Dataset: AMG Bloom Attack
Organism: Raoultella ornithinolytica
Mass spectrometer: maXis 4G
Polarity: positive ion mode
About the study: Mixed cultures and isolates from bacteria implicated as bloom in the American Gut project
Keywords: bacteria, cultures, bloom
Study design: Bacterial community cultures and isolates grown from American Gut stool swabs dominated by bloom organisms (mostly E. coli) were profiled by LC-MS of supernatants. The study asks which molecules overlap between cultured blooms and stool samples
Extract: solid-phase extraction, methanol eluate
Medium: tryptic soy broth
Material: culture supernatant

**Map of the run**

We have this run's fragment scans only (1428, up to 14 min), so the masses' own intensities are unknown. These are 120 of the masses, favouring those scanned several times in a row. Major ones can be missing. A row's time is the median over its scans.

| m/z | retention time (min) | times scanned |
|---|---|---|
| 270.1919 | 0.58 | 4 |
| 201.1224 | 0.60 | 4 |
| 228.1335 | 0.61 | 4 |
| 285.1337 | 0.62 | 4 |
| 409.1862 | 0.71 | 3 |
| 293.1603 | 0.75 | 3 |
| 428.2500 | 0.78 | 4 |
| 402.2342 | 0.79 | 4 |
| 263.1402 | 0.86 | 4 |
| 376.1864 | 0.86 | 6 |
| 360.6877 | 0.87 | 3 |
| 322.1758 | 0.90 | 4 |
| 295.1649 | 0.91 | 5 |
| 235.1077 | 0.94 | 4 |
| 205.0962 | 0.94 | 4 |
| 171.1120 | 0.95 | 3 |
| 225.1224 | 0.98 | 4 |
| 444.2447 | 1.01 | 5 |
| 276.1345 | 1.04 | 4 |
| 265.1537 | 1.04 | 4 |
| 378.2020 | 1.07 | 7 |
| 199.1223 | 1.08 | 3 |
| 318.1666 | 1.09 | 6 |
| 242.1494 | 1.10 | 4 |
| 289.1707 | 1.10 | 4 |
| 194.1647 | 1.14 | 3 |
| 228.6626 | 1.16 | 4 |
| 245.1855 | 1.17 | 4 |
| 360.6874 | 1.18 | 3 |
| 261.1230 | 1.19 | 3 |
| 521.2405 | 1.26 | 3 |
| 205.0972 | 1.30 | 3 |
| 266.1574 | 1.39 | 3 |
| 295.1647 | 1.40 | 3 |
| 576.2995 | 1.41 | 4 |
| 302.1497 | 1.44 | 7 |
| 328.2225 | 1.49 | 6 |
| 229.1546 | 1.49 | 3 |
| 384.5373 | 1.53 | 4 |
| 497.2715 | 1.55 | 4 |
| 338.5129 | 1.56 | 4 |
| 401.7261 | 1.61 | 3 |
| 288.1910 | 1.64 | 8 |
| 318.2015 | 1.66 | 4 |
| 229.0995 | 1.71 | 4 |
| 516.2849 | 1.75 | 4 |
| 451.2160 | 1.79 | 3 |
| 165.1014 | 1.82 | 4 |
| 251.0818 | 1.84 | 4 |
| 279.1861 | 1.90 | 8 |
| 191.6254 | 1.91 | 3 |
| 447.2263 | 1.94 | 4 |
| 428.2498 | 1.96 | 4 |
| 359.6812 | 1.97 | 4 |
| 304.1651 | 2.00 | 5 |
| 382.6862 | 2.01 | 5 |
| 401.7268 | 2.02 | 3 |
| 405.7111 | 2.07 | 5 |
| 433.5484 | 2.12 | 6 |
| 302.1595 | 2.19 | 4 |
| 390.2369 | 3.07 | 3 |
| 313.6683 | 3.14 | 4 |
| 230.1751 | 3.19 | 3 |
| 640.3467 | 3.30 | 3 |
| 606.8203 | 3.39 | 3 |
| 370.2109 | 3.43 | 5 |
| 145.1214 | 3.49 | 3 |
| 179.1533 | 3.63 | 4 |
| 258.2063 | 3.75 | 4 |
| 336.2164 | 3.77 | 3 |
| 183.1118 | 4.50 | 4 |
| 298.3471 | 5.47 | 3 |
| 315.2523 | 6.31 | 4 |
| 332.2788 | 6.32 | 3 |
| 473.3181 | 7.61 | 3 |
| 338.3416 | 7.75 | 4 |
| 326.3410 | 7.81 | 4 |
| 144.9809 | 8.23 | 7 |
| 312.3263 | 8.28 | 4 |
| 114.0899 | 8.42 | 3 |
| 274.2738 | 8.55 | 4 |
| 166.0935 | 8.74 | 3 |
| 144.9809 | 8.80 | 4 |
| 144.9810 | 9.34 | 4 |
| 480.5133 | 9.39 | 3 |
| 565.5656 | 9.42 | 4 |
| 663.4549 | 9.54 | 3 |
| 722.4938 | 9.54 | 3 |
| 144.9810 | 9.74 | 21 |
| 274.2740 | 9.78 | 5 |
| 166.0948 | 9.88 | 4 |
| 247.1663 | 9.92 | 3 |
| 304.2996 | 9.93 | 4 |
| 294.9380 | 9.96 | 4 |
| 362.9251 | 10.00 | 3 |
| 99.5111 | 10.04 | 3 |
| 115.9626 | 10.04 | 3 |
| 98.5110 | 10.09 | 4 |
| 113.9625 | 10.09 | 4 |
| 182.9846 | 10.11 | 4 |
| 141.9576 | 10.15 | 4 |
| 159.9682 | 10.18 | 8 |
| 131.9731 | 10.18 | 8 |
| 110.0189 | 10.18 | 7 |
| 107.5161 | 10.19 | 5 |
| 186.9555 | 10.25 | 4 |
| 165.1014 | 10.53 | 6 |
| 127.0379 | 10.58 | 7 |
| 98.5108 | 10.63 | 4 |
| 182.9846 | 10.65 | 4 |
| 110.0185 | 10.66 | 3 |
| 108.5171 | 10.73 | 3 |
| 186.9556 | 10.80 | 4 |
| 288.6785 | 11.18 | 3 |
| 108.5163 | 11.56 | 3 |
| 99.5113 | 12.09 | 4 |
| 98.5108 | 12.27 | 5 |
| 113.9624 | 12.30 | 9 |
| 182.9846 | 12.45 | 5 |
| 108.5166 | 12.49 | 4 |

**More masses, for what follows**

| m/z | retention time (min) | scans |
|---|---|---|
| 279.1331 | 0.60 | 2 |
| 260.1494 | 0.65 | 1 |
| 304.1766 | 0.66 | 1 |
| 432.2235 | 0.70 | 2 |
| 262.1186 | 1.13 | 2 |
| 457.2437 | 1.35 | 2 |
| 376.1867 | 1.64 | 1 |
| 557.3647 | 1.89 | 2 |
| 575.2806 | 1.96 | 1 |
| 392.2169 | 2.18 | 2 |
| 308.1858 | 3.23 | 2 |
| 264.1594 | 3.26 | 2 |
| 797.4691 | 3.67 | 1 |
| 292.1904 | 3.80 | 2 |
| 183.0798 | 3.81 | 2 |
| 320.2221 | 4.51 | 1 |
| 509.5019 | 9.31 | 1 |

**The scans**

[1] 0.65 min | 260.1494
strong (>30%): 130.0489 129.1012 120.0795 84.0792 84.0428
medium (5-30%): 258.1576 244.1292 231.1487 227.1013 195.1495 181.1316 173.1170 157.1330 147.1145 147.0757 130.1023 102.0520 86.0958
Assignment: [M+H]+ of C13H17N5O; a weak lead is 1,N6-Hydroxy-epoxyoctenal-adenine, CCCCCC(O)c1cnc2c3[nH]cnc3ncn12 or something close to it. The call may need more than this one scan. Confidence 0.54.
Annotated peaks: 129.1012 C6H13N2O+ | 120.0795 C8H10N+ | 86.0958 C5H12N+ | 84.0792 C5H10N+ | 84.0428 C4H6NO+
Candidates for C13H17N5O [M+H]+, with the chance of each: 1,N6-Hydroxy-epoxyoctenal-adenine, CCCCCC(O)c1cnc2c3[nH]cnc3ncn12, p=0.44 | something else, p=0.56

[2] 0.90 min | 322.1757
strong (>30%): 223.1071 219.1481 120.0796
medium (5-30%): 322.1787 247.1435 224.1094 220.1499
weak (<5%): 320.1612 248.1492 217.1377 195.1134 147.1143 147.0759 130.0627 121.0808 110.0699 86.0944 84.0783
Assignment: Likely Val-Phe-Gly, CC(C)C(N)C(=O)NC(Cc1ccccc1)C(=O)NCC(=O)O or a close isomer (C16H23N3O4, [M+H]+). Confidence 0.79.
Annotated peaks: 247.1435 C14H19N2O2+ | 223.1071 C11H15N2O3+ | 219.1481 C13H19N2O+ | 120.0796 C8H10N+

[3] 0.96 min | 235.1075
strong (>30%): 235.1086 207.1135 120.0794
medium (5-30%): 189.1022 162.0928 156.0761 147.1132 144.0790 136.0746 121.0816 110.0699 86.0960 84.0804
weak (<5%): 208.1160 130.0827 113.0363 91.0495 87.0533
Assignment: Likely CYCLO(-PHE-SER), O=C1NC(Cc2ccccc2)C(=O)NC1CO or a close isomer (C12H14N2O3, [M+H]+). Confidence 0.72. Likely class: Carboxylic acids and derivatives.
Annotated peaks: 235.1086 C12H15N2O3+ precursor | 189.1022 C11H13N2O+ | 144.0790 C10H10N+ | 136.0746 C8H10NO+ | 120.0794 C8H10N+ | 91.0495 C2H7N2O2+ | 87.0533 C3H7N2O+ | 84.0804 C5H10N+

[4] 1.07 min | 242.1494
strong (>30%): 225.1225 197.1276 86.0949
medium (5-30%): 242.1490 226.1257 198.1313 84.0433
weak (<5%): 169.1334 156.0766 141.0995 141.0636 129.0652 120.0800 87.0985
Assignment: [M+H]+ of C11H19N3O3; a weak lead is CC(C)CC1NC(=O)C(CCC(N)=O)NC1=O or something close to it. Confidence 0.63. Likely class: Carboxylic acids and derivatives.
Annotated peaks: 242.1490 C11H20N3O3+ precursor | 225.1225 C11H17N2O3+ | 197.1276 C10H17N2O2+ | 86.0949 C5H12N+ | 84.0433 C4H6NO+

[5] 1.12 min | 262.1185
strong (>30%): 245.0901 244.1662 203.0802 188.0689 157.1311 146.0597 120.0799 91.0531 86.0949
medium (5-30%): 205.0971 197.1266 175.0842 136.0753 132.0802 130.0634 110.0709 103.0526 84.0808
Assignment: [M+H]+ of C13H15N3O3; a weak lead is Glycyl-tryptophan, NCC(=O)NC(Cc1c[nH]c2ccccc12)C(=O)O or something close to it. Confidence 0.50.
Annotated peaks: 245.0901 C13H13N2O3+ | 205.0971 C11H13N2O2+ | 203.0802 C11H11N2O2+ | 188.0689 C11H10NO2+ | 175.0842 C10H11N2O+ | 146.0597 C9H8NO+ | 136.0753 C8H10NO+ | 132.0802 C9H10N+ | 130.0634 C9H8N+ | 120.0799 C8H10N+ | 110.0709 C5H8N3+ | 103.0526 C8H7+ | 91.0531 C7H7+ | 86.0949 C5H12N+ | 84.0808 C5H10N+
Candidates for C13H15N3O3 [M+H]+, with the chance of each: Glycyl-tryptophan, NCC(=O)NC(Cc1c[nH]c2ccccc12)C(=O)O, p=0.25 | Trp-gly, NC(Cc1c[nH]c2ccccc12)C(=O)NCC(=O)O, p=0.06 | something else, p=0.69

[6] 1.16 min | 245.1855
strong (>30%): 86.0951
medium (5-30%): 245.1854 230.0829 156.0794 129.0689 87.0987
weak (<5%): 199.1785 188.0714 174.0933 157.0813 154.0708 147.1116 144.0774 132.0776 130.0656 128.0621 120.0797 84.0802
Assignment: Level 3: C12H24N2O3 | [M+H]+ | Leucylleucine or isomer | CC(C)CC(N)C(=O)NC(CC(C)C)C(=O)O Could also be H-Leu-Ile-OH (CCC(C)C(NC(=O)C(N)CC(C)C)C(=O)O).
Annotated peaks: 245.1854 C12H25N2O3+ precursor | 199.1785 C11H23N2O+ | 147.1116 C6H15N2O2+ | 120.0797 C8H10N+ | 86.0951 C5H12N+

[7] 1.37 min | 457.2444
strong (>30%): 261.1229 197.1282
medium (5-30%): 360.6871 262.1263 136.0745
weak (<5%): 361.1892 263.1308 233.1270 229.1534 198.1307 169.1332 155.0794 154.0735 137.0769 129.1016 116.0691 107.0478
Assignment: [M+H]+ of C24H32N4O5; a weak lead is Mabetailiamide, CC(C)C1NC(=O)C2CCCN2C(=O)C(Cc2ccc(O)cc2)NC(=O)C2CCCN2C1=O or something close to it. Confidence 0.59.
Annotated peaks: 361.1892 C23H25N2O2+ | 261.1229 C14H17N2O3+ | 197.1282 C10H17N2O2+ | 155.0794 C7H11N2O2+ | 136.0745 C8H10NO+

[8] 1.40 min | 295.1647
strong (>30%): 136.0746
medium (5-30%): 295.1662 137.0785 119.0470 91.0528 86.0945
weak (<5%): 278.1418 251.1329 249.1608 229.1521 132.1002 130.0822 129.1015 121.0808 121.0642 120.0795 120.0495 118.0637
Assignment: Putatively H-Tyr-Leu-OH (C15H22N2O4, [M+H]+): CC(C)CC(NC(=O)C(N)Cc1ccc(O)cc1)C(=O)O Ambiguous: H-Tyr-Ile-OH (CCC(C)C(NC(=O)C(N)Cc1ccc(O)cc1)C(=O)O) fits too.
Annotated peaks: 295.1662 C15H23N2O4+ precursor | 136.0746 C8H10NO+ | 132.1002 C6H14NO2+ | 121.0642 C8H9O+ | 119.0470 C8H7O+ | 91.0528 C7H7+ | 86.0945 C5H12N+

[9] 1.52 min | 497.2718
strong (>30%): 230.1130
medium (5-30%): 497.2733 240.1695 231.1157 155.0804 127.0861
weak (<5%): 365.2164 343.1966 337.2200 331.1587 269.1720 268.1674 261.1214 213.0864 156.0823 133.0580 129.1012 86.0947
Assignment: [M+H]+ of C22H36N6O7; a weak lead is CCC(C)C(NC(=O)C1CCCN1C(=O)CN)C(=O)N1CCCC1C(=O)NC(CC(N)=O)C(=O)O or something close to it. Confidence 0.52.
Annotated peaks: 497.2733 C22H37N6O7+ precursor | 268.1674 C18H22NO+ | 261.1214 C14H17N2O3+ | 240.1695 C12H22N3O2+ | 230.1130 C9H16N3O4+ | 155.0804 C7H11N2O2+ | 127.0861 C6H11N2O+ | 86.0947 C5H12N+

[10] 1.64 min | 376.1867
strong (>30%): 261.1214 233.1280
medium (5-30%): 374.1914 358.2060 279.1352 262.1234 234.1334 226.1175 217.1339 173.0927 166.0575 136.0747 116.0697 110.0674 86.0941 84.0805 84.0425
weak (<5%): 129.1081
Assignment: Likely Pro-Tyr-Pro, O=C(NC(Cc1ccc(O)cc1)C(=O)N1CCCC1C(=O)O)C1CCCN1 or a close isomer (C19H25N3O5, [M+H]+). Confidence 0.71.
Annotated peaks: 261.1214 C14H17N2O3+ | 233.1280 C13H17N2O2+ | 226.1175 C10H16N3O3+ | 217.1339 C13H17N2O+ | 136.0747 C8H10NO+ | 116.0697 C5H10NO2+ | 84.0805 C5H10N+ | 84.0425 C4H6NO+

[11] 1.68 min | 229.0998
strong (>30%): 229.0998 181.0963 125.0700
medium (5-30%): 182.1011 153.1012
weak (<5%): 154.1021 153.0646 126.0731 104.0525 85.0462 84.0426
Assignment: [M+H]+ of C10H16N2O2S; a weak lead is cyclo(methionylpropyl), CSCCC1NC(=O)C2CCCN2C1=O or something close to it. Confidence 0.60.
Annotated peaks: 229.0998 C10H17N2O2S+ precursor | 181.0963 C9H13N2O2+ | 153.1012 C8H13N2O+ | 125.0700 C6H9N2O+

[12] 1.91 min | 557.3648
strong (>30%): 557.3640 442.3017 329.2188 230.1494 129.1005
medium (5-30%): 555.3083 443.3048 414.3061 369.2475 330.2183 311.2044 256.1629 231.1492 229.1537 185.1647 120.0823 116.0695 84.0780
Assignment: [M+H]+ of C26H48N6O7; a weak lead is CCC(C)C(NC(=O)C(NC(=O)C(CCCCN)NC(=O)C(N)C(C)O)C(C)C)C(=O)N1CCCC1C(=O)O or something close to it. Confidence 0.51.
Annotated peaks: 557.3640 C26H49N6O7+ precursor | 442.3017 C21H40N5O5+ | 369.2475 C18H33N4O4+ | 329.2188 C15H29N4O4+ | 256.1629 C12H22N3O3+ | 231.1492 C14H19N2O+ | 230.1494 C10H20N3O3+ | 229.1537 C11H21N2O3+ | 185.1647 C10H21N2O+ | 129.1005 C6H13N2O+ | 116.0695 C5H10NO2+
Candidates for C26H48N6O7 [M+H]+, with the chance of each: CCC(C)C(NC(=O)C(NC(=O)C(CCCCN)NC(=O)C(N)C(C)O)C(C)C)C(=O)N1CCCC1C(=O)O, p=0.16 | something else, p=0.84

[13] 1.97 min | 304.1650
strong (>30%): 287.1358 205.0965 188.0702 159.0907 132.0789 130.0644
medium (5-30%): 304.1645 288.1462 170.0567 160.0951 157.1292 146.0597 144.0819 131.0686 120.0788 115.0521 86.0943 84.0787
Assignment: Likely Val-trp, CC(C)C(N)C(=O)NC(Cc1c[nH]c2ccccc12)C(=O)O or a close isomer (C16H21N3O3, [M+H]+). Confidence 0.77.
Annotated peaks: 304.1645 C16H22N3O3+ precursor | 287.1358 C16H19N2O3+ | 205.0965 C11H13N2O2+ | 188.0702 C11H10NO2+ | 159.0907 C10H11N2+ | 146.0597 C9H8NO+ | 132.0789 C9H10N+ | 130.0644 C9H8N+ | 120.0788 C8H10N+ | 115.0521 C9H7+ | 84.0787 C5H10N+
Candidates for C16H21N3O3 [M+H]+, with the chance of each: Val-trp, CC(C)C(N)C(=O)NC(Cc1c[nH]c2ccccc12)C(=O)O, p=0.18 | tryptophylvaline, CC(C)C(NC(=O)C(N)Cc1c[nH]c2ccccc12)C(=O)O, p=0.12 | 2-(2-aminopentanoylamino)-3-(1H-indol-3-yl)propanoic acid, CCCC(N)C(=O)NC(Cc1c[nH]c2ccccc12)C(=O)O, p=0.03 | something else, p=0.67

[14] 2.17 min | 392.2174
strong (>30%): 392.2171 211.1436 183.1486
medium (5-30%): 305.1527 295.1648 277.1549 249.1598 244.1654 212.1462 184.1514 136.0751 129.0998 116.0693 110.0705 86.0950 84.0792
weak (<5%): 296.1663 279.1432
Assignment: [M+H]+ of C20H29N3O5; a weak lead is Pro-Leu-Tyr, CC(C)CC(NC(=O)C1CCCN1)C(=O)NC(Cc1ccc(O)cc1)C(=O)O or something close to it. Confidence 0.51.
Annotated peaks: 392.2171 C20H30N3O5+ precursor | 295.1648 C15H23N2O4+ | 211.1436 C11H19N2O2+ | 183.1486 C10H19N2O+ | 136.0751 C8H10NO+ | 129.0998 C6H13N2O+ | 116.0693 C5H10NO2+ | 110.0705 C5H8N3+ | 86.0950 C5H12N+ | 84.0792 C5H10N+
Candidates for C20H29N3O5 [M+H]+, with the chance of each: Pro-Leu-Tyr, CC(C)CC(NC(=O)C1CCCN1)C(=O)NC(Cc1ccc(O)cc1)C(=O)O, p=0.13 | Pro-Ile-Tyr, CCC(C)C(NC(=O)C1CCCN1)C(=O)NC(Cc1ccc(O)cc1)C(=O)O, p=0.07 | something else, p=0.80

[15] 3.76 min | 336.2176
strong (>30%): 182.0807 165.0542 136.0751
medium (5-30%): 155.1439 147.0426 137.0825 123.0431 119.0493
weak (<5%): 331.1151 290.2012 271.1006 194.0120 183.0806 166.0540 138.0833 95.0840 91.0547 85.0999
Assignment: [M+H]+ of C10:0 N-Acyl Tyrosine (C19H29NO4); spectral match. CCCCCCCCCC(=O)NC(Cc1ccc(O)cc1)C(=O)O.
Annotated peaks: 182.0807 C9H12NO3+ from *NC(Cc1ccc(O)cc1)C(=O)O | 165.0542 C9H9O3+ from *C(Cc1ccc(O)cc1)C(=O)O | 147.0426 C9H7O2+ | 136.0751 C8H10NO+ tyrosine immonium | 123.0431 C7H7O2+ | 119.0493 C8H7O+ | 95.0840 C7H11+ | 91.0547 C7H7+ benzyl/tropylium | 85.0999 C6H13+ from *CCCCCC

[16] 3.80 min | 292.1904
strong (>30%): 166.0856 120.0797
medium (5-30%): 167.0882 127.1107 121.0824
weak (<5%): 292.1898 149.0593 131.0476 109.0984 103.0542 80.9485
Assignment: Phe-C8:0, C17H25NO3, [M+H]+, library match (level 2). SMILES CCCCCCCC(=O)NC(Cc1ccccc1)C(=O)O.
Annotated peaks: 292.1898 C17H26NO3+ precursor | 166.0856 C9H12NO2+ from *NC(Cc1ccccc1)C(=O)O | 149.0593 C9H9O2+ from *C(Cc1ccccc1)C(=O)O | 131.0476 C9H7O+ | 127.1107 C8H15O+ from *C(=O)CCCCCCC | 120.0797 C8H10N+ phenylalanine immonium | 103.0542 C8H7+

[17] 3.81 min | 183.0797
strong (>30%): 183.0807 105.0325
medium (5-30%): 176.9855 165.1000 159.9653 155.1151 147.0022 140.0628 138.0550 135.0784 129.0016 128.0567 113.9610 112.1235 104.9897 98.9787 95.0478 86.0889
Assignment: [M+H]+ of C13H10O; a weak lead is Benzophenone, O=C(c1ccccc1)c1ccccc1 or something close to it. Confidence 0.60. Likely class: Benzene and substituted derivatives.
Annotated peaks: 183.0807 C13H11O+ precursor | 105.0325 C7H5O+ | 95.0478 C6H7O+
Candidates for C13H10O [M+H]+, with the chance of each: Benzophenone, O=C(c1ccccc1)c1ccccc1, p=0.42 | something else, p=0.58

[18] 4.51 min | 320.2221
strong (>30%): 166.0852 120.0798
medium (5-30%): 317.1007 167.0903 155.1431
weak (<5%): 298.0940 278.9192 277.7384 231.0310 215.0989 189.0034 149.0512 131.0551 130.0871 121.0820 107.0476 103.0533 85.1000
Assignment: Likely Phe-C10:0, CCCCCCCCCC(=O)NC(Cc1ccccc1)C(=O)O (C19H29NO3, [M+H]+). Confidence 0.75. Likely class: Carboxylic acids and derivatives.
Annotated peaks: 166.0852 C9H12NO2+ from *NC(Cc1ccccc1)C(=O)O | 155.1431 C10H19O+ from *C(=O)CCCCCCCCC | 120.0798 C8H10N+ phenylalanine immonium | 103.0533 C8H7+
Candidates for C19H29NO3 [M+H]+, with the chance of each: Phe-C10:0, CCCCCCCCCC(=O)NC(Cc1ccccc1)C(=O)O, p=0.75 | something else, p=0.25

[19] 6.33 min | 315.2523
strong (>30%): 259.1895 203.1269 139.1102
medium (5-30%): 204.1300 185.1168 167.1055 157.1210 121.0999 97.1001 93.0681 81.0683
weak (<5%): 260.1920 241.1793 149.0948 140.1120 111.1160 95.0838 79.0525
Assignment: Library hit: Dibutyl sebacate; C18H34O4; [M+H]+; CCCCOC(=O)CCCCCCCCC(=O)OCCCC.
Annotated peaks: 259.1895 C14H27O4+ from *OC(=O)CCCCCCCCC(=O)OCCCC | 203.1269 C10H19O4+ | 185.1168 C10H17O3+ | 167.1055 C10H15O2+ | 157.1210 C9H17O2+ from *CCCCC(=O)OCCCC | 149.0948 C10H13O+ | 139.1102 C9H15O+ | 121.0999 C9H13+ | 111.1160 C8H15+ | 97.1001 C7H13+ | 93.0681 C7H9+ | 81.0683 C6H9+

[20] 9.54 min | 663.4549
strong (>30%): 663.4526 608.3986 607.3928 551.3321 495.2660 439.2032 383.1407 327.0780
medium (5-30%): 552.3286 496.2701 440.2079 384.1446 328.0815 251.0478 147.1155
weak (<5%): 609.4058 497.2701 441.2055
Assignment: [M+H]+ of Tris(2,4-di-tert-butylphenyl)phosphate (C42H63O4P); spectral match. CC(C)(C)c1ccc(OP(=O)(Oc2ccc(C(C)(C)C)cc2C(C)(C)C)Oc2ccc(C(C)(C)C)cc2C(C)(C)C)c(C(C)(C)C)c1.
Annotated peaks: 663.4526 C42H64O4P+ precursor | 607.3928 C38H56O4P+ | 495.2660 C30H40O4P+ | 439.2032 C26H32O4P+ | 383.1407 C22H24O4P+

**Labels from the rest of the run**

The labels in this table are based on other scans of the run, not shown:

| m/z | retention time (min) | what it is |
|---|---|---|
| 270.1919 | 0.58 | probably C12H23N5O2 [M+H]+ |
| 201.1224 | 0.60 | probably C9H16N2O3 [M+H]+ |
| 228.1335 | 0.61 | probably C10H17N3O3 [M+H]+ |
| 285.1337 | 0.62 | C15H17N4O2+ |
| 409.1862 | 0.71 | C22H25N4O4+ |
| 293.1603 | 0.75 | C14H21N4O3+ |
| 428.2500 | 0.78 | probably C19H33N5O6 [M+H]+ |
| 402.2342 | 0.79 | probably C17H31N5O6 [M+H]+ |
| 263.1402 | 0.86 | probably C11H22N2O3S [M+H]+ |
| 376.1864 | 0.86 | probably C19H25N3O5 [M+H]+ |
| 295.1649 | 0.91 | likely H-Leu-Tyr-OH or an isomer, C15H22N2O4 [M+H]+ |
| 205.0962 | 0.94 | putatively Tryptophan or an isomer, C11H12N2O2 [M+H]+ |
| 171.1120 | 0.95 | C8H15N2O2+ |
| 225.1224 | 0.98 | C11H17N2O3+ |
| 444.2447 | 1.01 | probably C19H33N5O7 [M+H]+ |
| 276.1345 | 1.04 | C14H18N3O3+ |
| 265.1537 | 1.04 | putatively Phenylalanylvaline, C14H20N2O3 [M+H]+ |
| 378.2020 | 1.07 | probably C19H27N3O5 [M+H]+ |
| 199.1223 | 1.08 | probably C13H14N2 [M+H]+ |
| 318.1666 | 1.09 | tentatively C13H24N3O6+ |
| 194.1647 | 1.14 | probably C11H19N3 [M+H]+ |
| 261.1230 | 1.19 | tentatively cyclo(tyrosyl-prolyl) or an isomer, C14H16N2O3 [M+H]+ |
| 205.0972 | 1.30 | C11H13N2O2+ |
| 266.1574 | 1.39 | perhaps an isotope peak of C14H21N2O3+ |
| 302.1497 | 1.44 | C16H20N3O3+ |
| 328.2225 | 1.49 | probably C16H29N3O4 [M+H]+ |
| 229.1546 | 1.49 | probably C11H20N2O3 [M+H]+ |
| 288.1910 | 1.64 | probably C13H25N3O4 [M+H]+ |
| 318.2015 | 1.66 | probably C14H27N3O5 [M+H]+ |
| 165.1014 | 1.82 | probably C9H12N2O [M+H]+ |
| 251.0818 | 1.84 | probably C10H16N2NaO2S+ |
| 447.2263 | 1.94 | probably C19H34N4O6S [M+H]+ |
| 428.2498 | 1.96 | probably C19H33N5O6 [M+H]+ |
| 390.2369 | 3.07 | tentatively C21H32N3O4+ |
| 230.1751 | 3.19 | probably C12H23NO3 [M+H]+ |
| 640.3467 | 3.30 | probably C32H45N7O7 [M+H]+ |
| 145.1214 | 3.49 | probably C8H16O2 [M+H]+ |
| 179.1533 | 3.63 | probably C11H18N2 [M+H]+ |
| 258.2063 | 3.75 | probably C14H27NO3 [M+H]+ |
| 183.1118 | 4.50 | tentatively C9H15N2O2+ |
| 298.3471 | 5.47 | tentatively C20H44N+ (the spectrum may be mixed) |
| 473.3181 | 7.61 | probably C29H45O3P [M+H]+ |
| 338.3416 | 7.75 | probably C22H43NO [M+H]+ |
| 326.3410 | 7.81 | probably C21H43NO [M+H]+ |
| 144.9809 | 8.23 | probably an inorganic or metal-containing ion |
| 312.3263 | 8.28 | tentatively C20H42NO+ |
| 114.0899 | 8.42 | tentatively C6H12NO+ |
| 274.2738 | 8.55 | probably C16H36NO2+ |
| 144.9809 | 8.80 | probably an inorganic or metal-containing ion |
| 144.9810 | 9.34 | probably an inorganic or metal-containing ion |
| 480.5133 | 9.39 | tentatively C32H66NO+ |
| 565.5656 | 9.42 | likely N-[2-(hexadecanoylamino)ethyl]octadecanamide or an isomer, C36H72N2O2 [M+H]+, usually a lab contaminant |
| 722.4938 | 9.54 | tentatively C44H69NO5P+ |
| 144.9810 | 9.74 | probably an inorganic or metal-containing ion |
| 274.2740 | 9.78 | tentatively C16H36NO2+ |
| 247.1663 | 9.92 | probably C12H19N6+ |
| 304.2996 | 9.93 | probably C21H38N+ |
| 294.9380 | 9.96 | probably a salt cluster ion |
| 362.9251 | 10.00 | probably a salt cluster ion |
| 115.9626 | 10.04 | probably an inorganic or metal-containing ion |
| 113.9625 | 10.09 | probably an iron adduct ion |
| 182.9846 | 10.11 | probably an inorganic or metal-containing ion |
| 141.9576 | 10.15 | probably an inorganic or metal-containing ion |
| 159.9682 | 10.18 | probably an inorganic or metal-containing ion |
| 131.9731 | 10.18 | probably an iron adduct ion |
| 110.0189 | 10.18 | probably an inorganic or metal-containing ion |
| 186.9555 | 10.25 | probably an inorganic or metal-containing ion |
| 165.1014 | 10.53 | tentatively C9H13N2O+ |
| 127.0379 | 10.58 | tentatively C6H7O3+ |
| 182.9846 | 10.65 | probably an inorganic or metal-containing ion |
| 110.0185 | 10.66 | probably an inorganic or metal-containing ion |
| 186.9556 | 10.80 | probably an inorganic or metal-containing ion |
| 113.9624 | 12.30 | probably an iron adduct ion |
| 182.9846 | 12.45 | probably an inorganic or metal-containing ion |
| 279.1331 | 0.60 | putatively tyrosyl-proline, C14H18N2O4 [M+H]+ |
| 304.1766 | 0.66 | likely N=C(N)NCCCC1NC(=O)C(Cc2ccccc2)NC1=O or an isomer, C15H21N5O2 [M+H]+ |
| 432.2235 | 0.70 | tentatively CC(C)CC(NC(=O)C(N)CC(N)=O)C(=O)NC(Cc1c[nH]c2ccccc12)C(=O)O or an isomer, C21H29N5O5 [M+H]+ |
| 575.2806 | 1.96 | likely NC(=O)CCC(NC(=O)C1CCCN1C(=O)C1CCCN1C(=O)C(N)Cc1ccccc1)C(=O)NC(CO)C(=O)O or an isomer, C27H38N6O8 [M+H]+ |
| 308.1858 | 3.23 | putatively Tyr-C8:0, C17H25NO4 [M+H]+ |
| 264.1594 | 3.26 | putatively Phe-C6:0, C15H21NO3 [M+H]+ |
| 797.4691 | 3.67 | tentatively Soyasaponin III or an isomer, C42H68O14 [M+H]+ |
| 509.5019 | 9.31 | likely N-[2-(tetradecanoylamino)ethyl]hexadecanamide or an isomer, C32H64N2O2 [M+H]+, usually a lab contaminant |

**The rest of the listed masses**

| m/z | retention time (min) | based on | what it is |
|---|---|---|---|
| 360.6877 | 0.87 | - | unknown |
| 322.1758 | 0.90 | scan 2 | likely Val-Phe-Gly or an isomer, C16H23N3O4 [M+H]+ |
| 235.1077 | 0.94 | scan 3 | likely CYCLO(-PHE-SER) or an isomer, C12H14N2O3 [M+H]+ |
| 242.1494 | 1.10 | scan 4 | tentatively CC(C)CC1NC(=O)C(CCC(N)=O)NC1=O or an isomer, C11H19N3O3 [M+H]+ |
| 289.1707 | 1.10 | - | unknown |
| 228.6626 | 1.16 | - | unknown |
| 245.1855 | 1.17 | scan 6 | tentatively Leucylleucine or an isomer, C12H24N2O3 [M+H]+ |
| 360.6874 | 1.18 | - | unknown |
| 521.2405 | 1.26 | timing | probably [2M+H]+ of the molecule that gives 261.1230 (tentatively cyclo(tyrosyl-prolyl) or an isomer) |
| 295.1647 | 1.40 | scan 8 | putatively H-Tyr-Leu-OH or an isomer, C15H22N2O4 [M+H]+ |
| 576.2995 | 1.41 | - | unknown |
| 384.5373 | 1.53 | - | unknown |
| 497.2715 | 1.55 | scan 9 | tentatively CCC(C)C(NC(=O)C1CCCN1C(=O)CN)C(=O)N1CCCC1C(=O)NC(CC(N)=O)C(=O)O or an isomer, C22H36N6O7 [M+H]+ |
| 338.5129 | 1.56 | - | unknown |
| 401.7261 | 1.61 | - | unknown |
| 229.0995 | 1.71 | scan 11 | tentatively cyclo(methionylpropyl) or an isomer, C10H16N2O2S [M+H]+ |
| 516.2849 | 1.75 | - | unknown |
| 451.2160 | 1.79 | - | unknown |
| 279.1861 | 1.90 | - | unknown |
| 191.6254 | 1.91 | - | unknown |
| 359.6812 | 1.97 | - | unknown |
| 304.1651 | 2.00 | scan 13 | likely Val-trp or an isomer, C16H21N3O3 [M+H]+ |
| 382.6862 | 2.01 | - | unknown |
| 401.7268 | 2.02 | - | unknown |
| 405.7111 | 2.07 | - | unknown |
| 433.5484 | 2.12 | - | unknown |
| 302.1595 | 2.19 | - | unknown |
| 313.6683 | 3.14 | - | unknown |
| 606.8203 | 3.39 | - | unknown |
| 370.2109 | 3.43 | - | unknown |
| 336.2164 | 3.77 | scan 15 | putatively C10:0 N-Acyl Tyrosine, C19H29NO4 [M+H]+ |
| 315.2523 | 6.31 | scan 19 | putatively Dibutyl sebacate, C18H34O4 [M+H]+, usually a lab contaminant |
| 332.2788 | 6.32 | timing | probably [M+NH4]+ of the molecule that gives 315.2523 (putatively Dibutyl sebacate), usually a lab contaminant |
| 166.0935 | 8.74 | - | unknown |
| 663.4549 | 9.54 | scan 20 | putatively Tris(2,4-di-tert-butylphenyl)phosphate, C42H63O4P [M+H]+, usually a lab contaminant |
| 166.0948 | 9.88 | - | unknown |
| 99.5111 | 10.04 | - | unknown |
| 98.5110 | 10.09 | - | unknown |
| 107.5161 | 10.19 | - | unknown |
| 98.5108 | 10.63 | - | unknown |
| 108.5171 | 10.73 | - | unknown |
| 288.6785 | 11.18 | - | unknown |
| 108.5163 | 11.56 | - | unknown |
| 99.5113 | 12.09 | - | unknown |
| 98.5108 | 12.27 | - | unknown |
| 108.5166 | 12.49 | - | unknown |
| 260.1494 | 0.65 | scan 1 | tentatively 1,N6-Hydroxy-epoxyoctenal-adenine or an isomer, C13H17N5O [M+H]+ |
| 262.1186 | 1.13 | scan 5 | tentatively Glycyl-tryptophan or an isomer, C13H15N3O3 [M+H]+ |
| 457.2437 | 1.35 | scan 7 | tentatively Mabetailiamide or an isomer, C24H32N4O5 [M+H]+ |
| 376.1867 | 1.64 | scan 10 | likely Pro-Tyr-Pro or an isomer, C19H25N3O5 [M+H]+ |
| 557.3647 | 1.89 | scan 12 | tentatively CCC(C)C(NC(=O)C(NC(=O)C(CCCCN)NC(=O)C(N)C(C)O)C(C)C)C(=O)N1CCCC1C(=O)O or an isomer, C26H48N6O7 [M+H]+ |
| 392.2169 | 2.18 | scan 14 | tentatively Pro-Leu-Tyr or an isomer, C20H29N3O5 [M+H]+ |
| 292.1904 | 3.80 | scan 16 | putatively Phe-C8:0, C17H25NO3 [M+H]+ |
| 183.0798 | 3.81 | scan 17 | tentatively Benzophenone or an isomer, C13H10O [M+H]+, usually a lab contaminant |
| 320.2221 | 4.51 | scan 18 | likely Phe-C10:0, C19H29NO3 [M+H]+ |

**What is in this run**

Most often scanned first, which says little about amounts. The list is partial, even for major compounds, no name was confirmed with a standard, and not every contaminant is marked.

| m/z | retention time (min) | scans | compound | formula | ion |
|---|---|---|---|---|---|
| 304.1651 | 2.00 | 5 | likely Val-trp or an isomer | C16H21N3O3 | [M+H]+ |
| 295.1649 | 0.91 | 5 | likely H-Leu-Tyr-OH or an isomer | C15H22N2O4 | [M+H]+ |
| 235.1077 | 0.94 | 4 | likely CYCLO(-PHE-SER) or an isomer | C12H14N2O3 | [M+H]+ |
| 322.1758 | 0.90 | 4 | likely Val-Phe-Gly or an isomer | C16H23N3O4 | [M+H]+ |
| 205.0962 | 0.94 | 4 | putatively Tryptophan or an isomer | C11H12N2O2 | [M+H]+ |
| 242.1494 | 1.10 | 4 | tentatively CC(C)CC1NC(=O)C(CCC(N)=O)NC1=O or an isomer | C11H19N3O3 | [M+H]+ |
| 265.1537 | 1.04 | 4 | putatively Phenylalanylvaline | C14H20N2O3 | [M+H]+ |
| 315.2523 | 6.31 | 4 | putatively Dibutyl sebacate, usually a lab contaminant | C18H34O4 | [M+H]+ |
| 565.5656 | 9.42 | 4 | likely N-[2-(hexadecanoylamino)ethyl]octadecanamide or an isomer, usually a lab contaminant | C36H72N2O2 | [M+H]+ |
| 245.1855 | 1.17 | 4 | tentatively Leucylleucine or an isomer | C12H24N2O3 | [M+H]+ |
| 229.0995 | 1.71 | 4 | tentatively cyclo(methionylpropyl) or an isomer | C10H16N2O2S | [M+H]+ |
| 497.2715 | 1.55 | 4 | tentatively CCC(C)C(NC(=O)C1CCCN1C(=O)CN)C(=O)N1CCCC1C(=O)NC(CC(N)=O)C(=O)O or an isomer | C22H36N6O7 | [M+H]+ |
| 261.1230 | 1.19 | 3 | tentatively cyclo(tyrosyl-prolyl) or an isomer | C14H16N2O3 | [M+H]+ |
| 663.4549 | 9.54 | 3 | putatively Tris(2,4-di-tert-butylphenyl)phosphate, usually a lab contaminant | C42H63O4P | [M+H]+ |
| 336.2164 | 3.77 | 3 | putatively C10:0 N-Acyl Tyrosine | C19H29NO4 | [M+H]+ |
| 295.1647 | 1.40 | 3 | putatively H-Tyr-Leu-OH or an isomer | C15H22N2O4 | [M+H]+ |
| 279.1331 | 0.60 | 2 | putatively tyrosyl-proline | C14H18N2O4 | [M+H]+ |
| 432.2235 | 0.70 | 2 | tentatively CC(C)CC(NC(=O)C(N)CC(N)=O)C(=O)NC(Cc1c[nH]c2ccccc12)C(=O)O or an isomer | C21H29N5O5 | [M+H]+ |
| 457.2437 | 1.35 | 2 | tentatively Mabetailiamide or an isomer | C24H32N4O5 | [M+H]+ |
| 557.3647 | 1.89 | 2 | tentatively CCC(C)C(NC(=O)C(NC(=O)C(CCCCN)NC(=O)C(N)C(C)O)C(C)C)C(=O)N1CCCC1C(=O)O or an isomer | C26H48N6O7 | [M+H]+ |
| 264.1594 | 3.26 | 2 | putatively Phe-C6:0 | C15H21NO3 | [M+H]+ |
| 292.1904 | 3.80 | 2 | putatively Phe-C8:0 | C17H25NO3 | [M+H]+ |
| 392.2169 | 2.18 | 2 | tentatively Pro-Leu-Tyr or an isomer | C20H29N3O5 | [M+H]+ |
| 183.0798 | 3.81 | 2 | tentatively Benzophenone or an isomer, usually a lab contaminant | C13H10O | [M+H]+ |
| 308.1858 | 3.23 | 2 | putatively Tyr-C8:0 | C17H25NO4 | [M+H]+ |
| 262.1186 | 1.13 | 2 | tentatively Glycyl-tryptophan or an isomer | C13H15N3O3 | [M+H]+ |
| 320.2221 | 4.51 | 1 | likely Phe-C10:0 | C19H29NO3 | [M+H]+ |
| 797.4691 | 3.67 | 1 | tentatively Soyasaponin III or an isomer | C42H68O14 | [M+H]+ |
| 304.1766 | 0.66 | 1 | likely N=C(N)NCCCC1NC(=O)C(Cc2ccccc2)NC1=O or an isomer | C15H21N5O2 | [M+H]+ |
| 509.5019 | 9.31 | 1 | likely N-[2-(tetradecanoylamino)ethyl]hexadecanamide or an isomer, usually a lab contaminant | C32H64N2O2 | [M+H]+ |
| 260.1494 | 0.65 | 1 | tentatively 1,N6-Hydroxy-epoxyoctenal-adenine or an isomer | C13H17N5O | [M+H]+ |
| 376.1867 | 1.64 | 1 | likely Pro-Tyr-Pro or an isomer | C19H25N3O5 | [M+H]+ |
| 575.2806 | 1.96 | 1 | likely NC(=O)CCC(NC(=O)C1CCCN1C(=O)C1CCCN1C(=O)C(N)Cc1ccccc1)C(=O)NC(CO)C(=O)O or an isomer | C27H38N6O8 | [M+H]+ |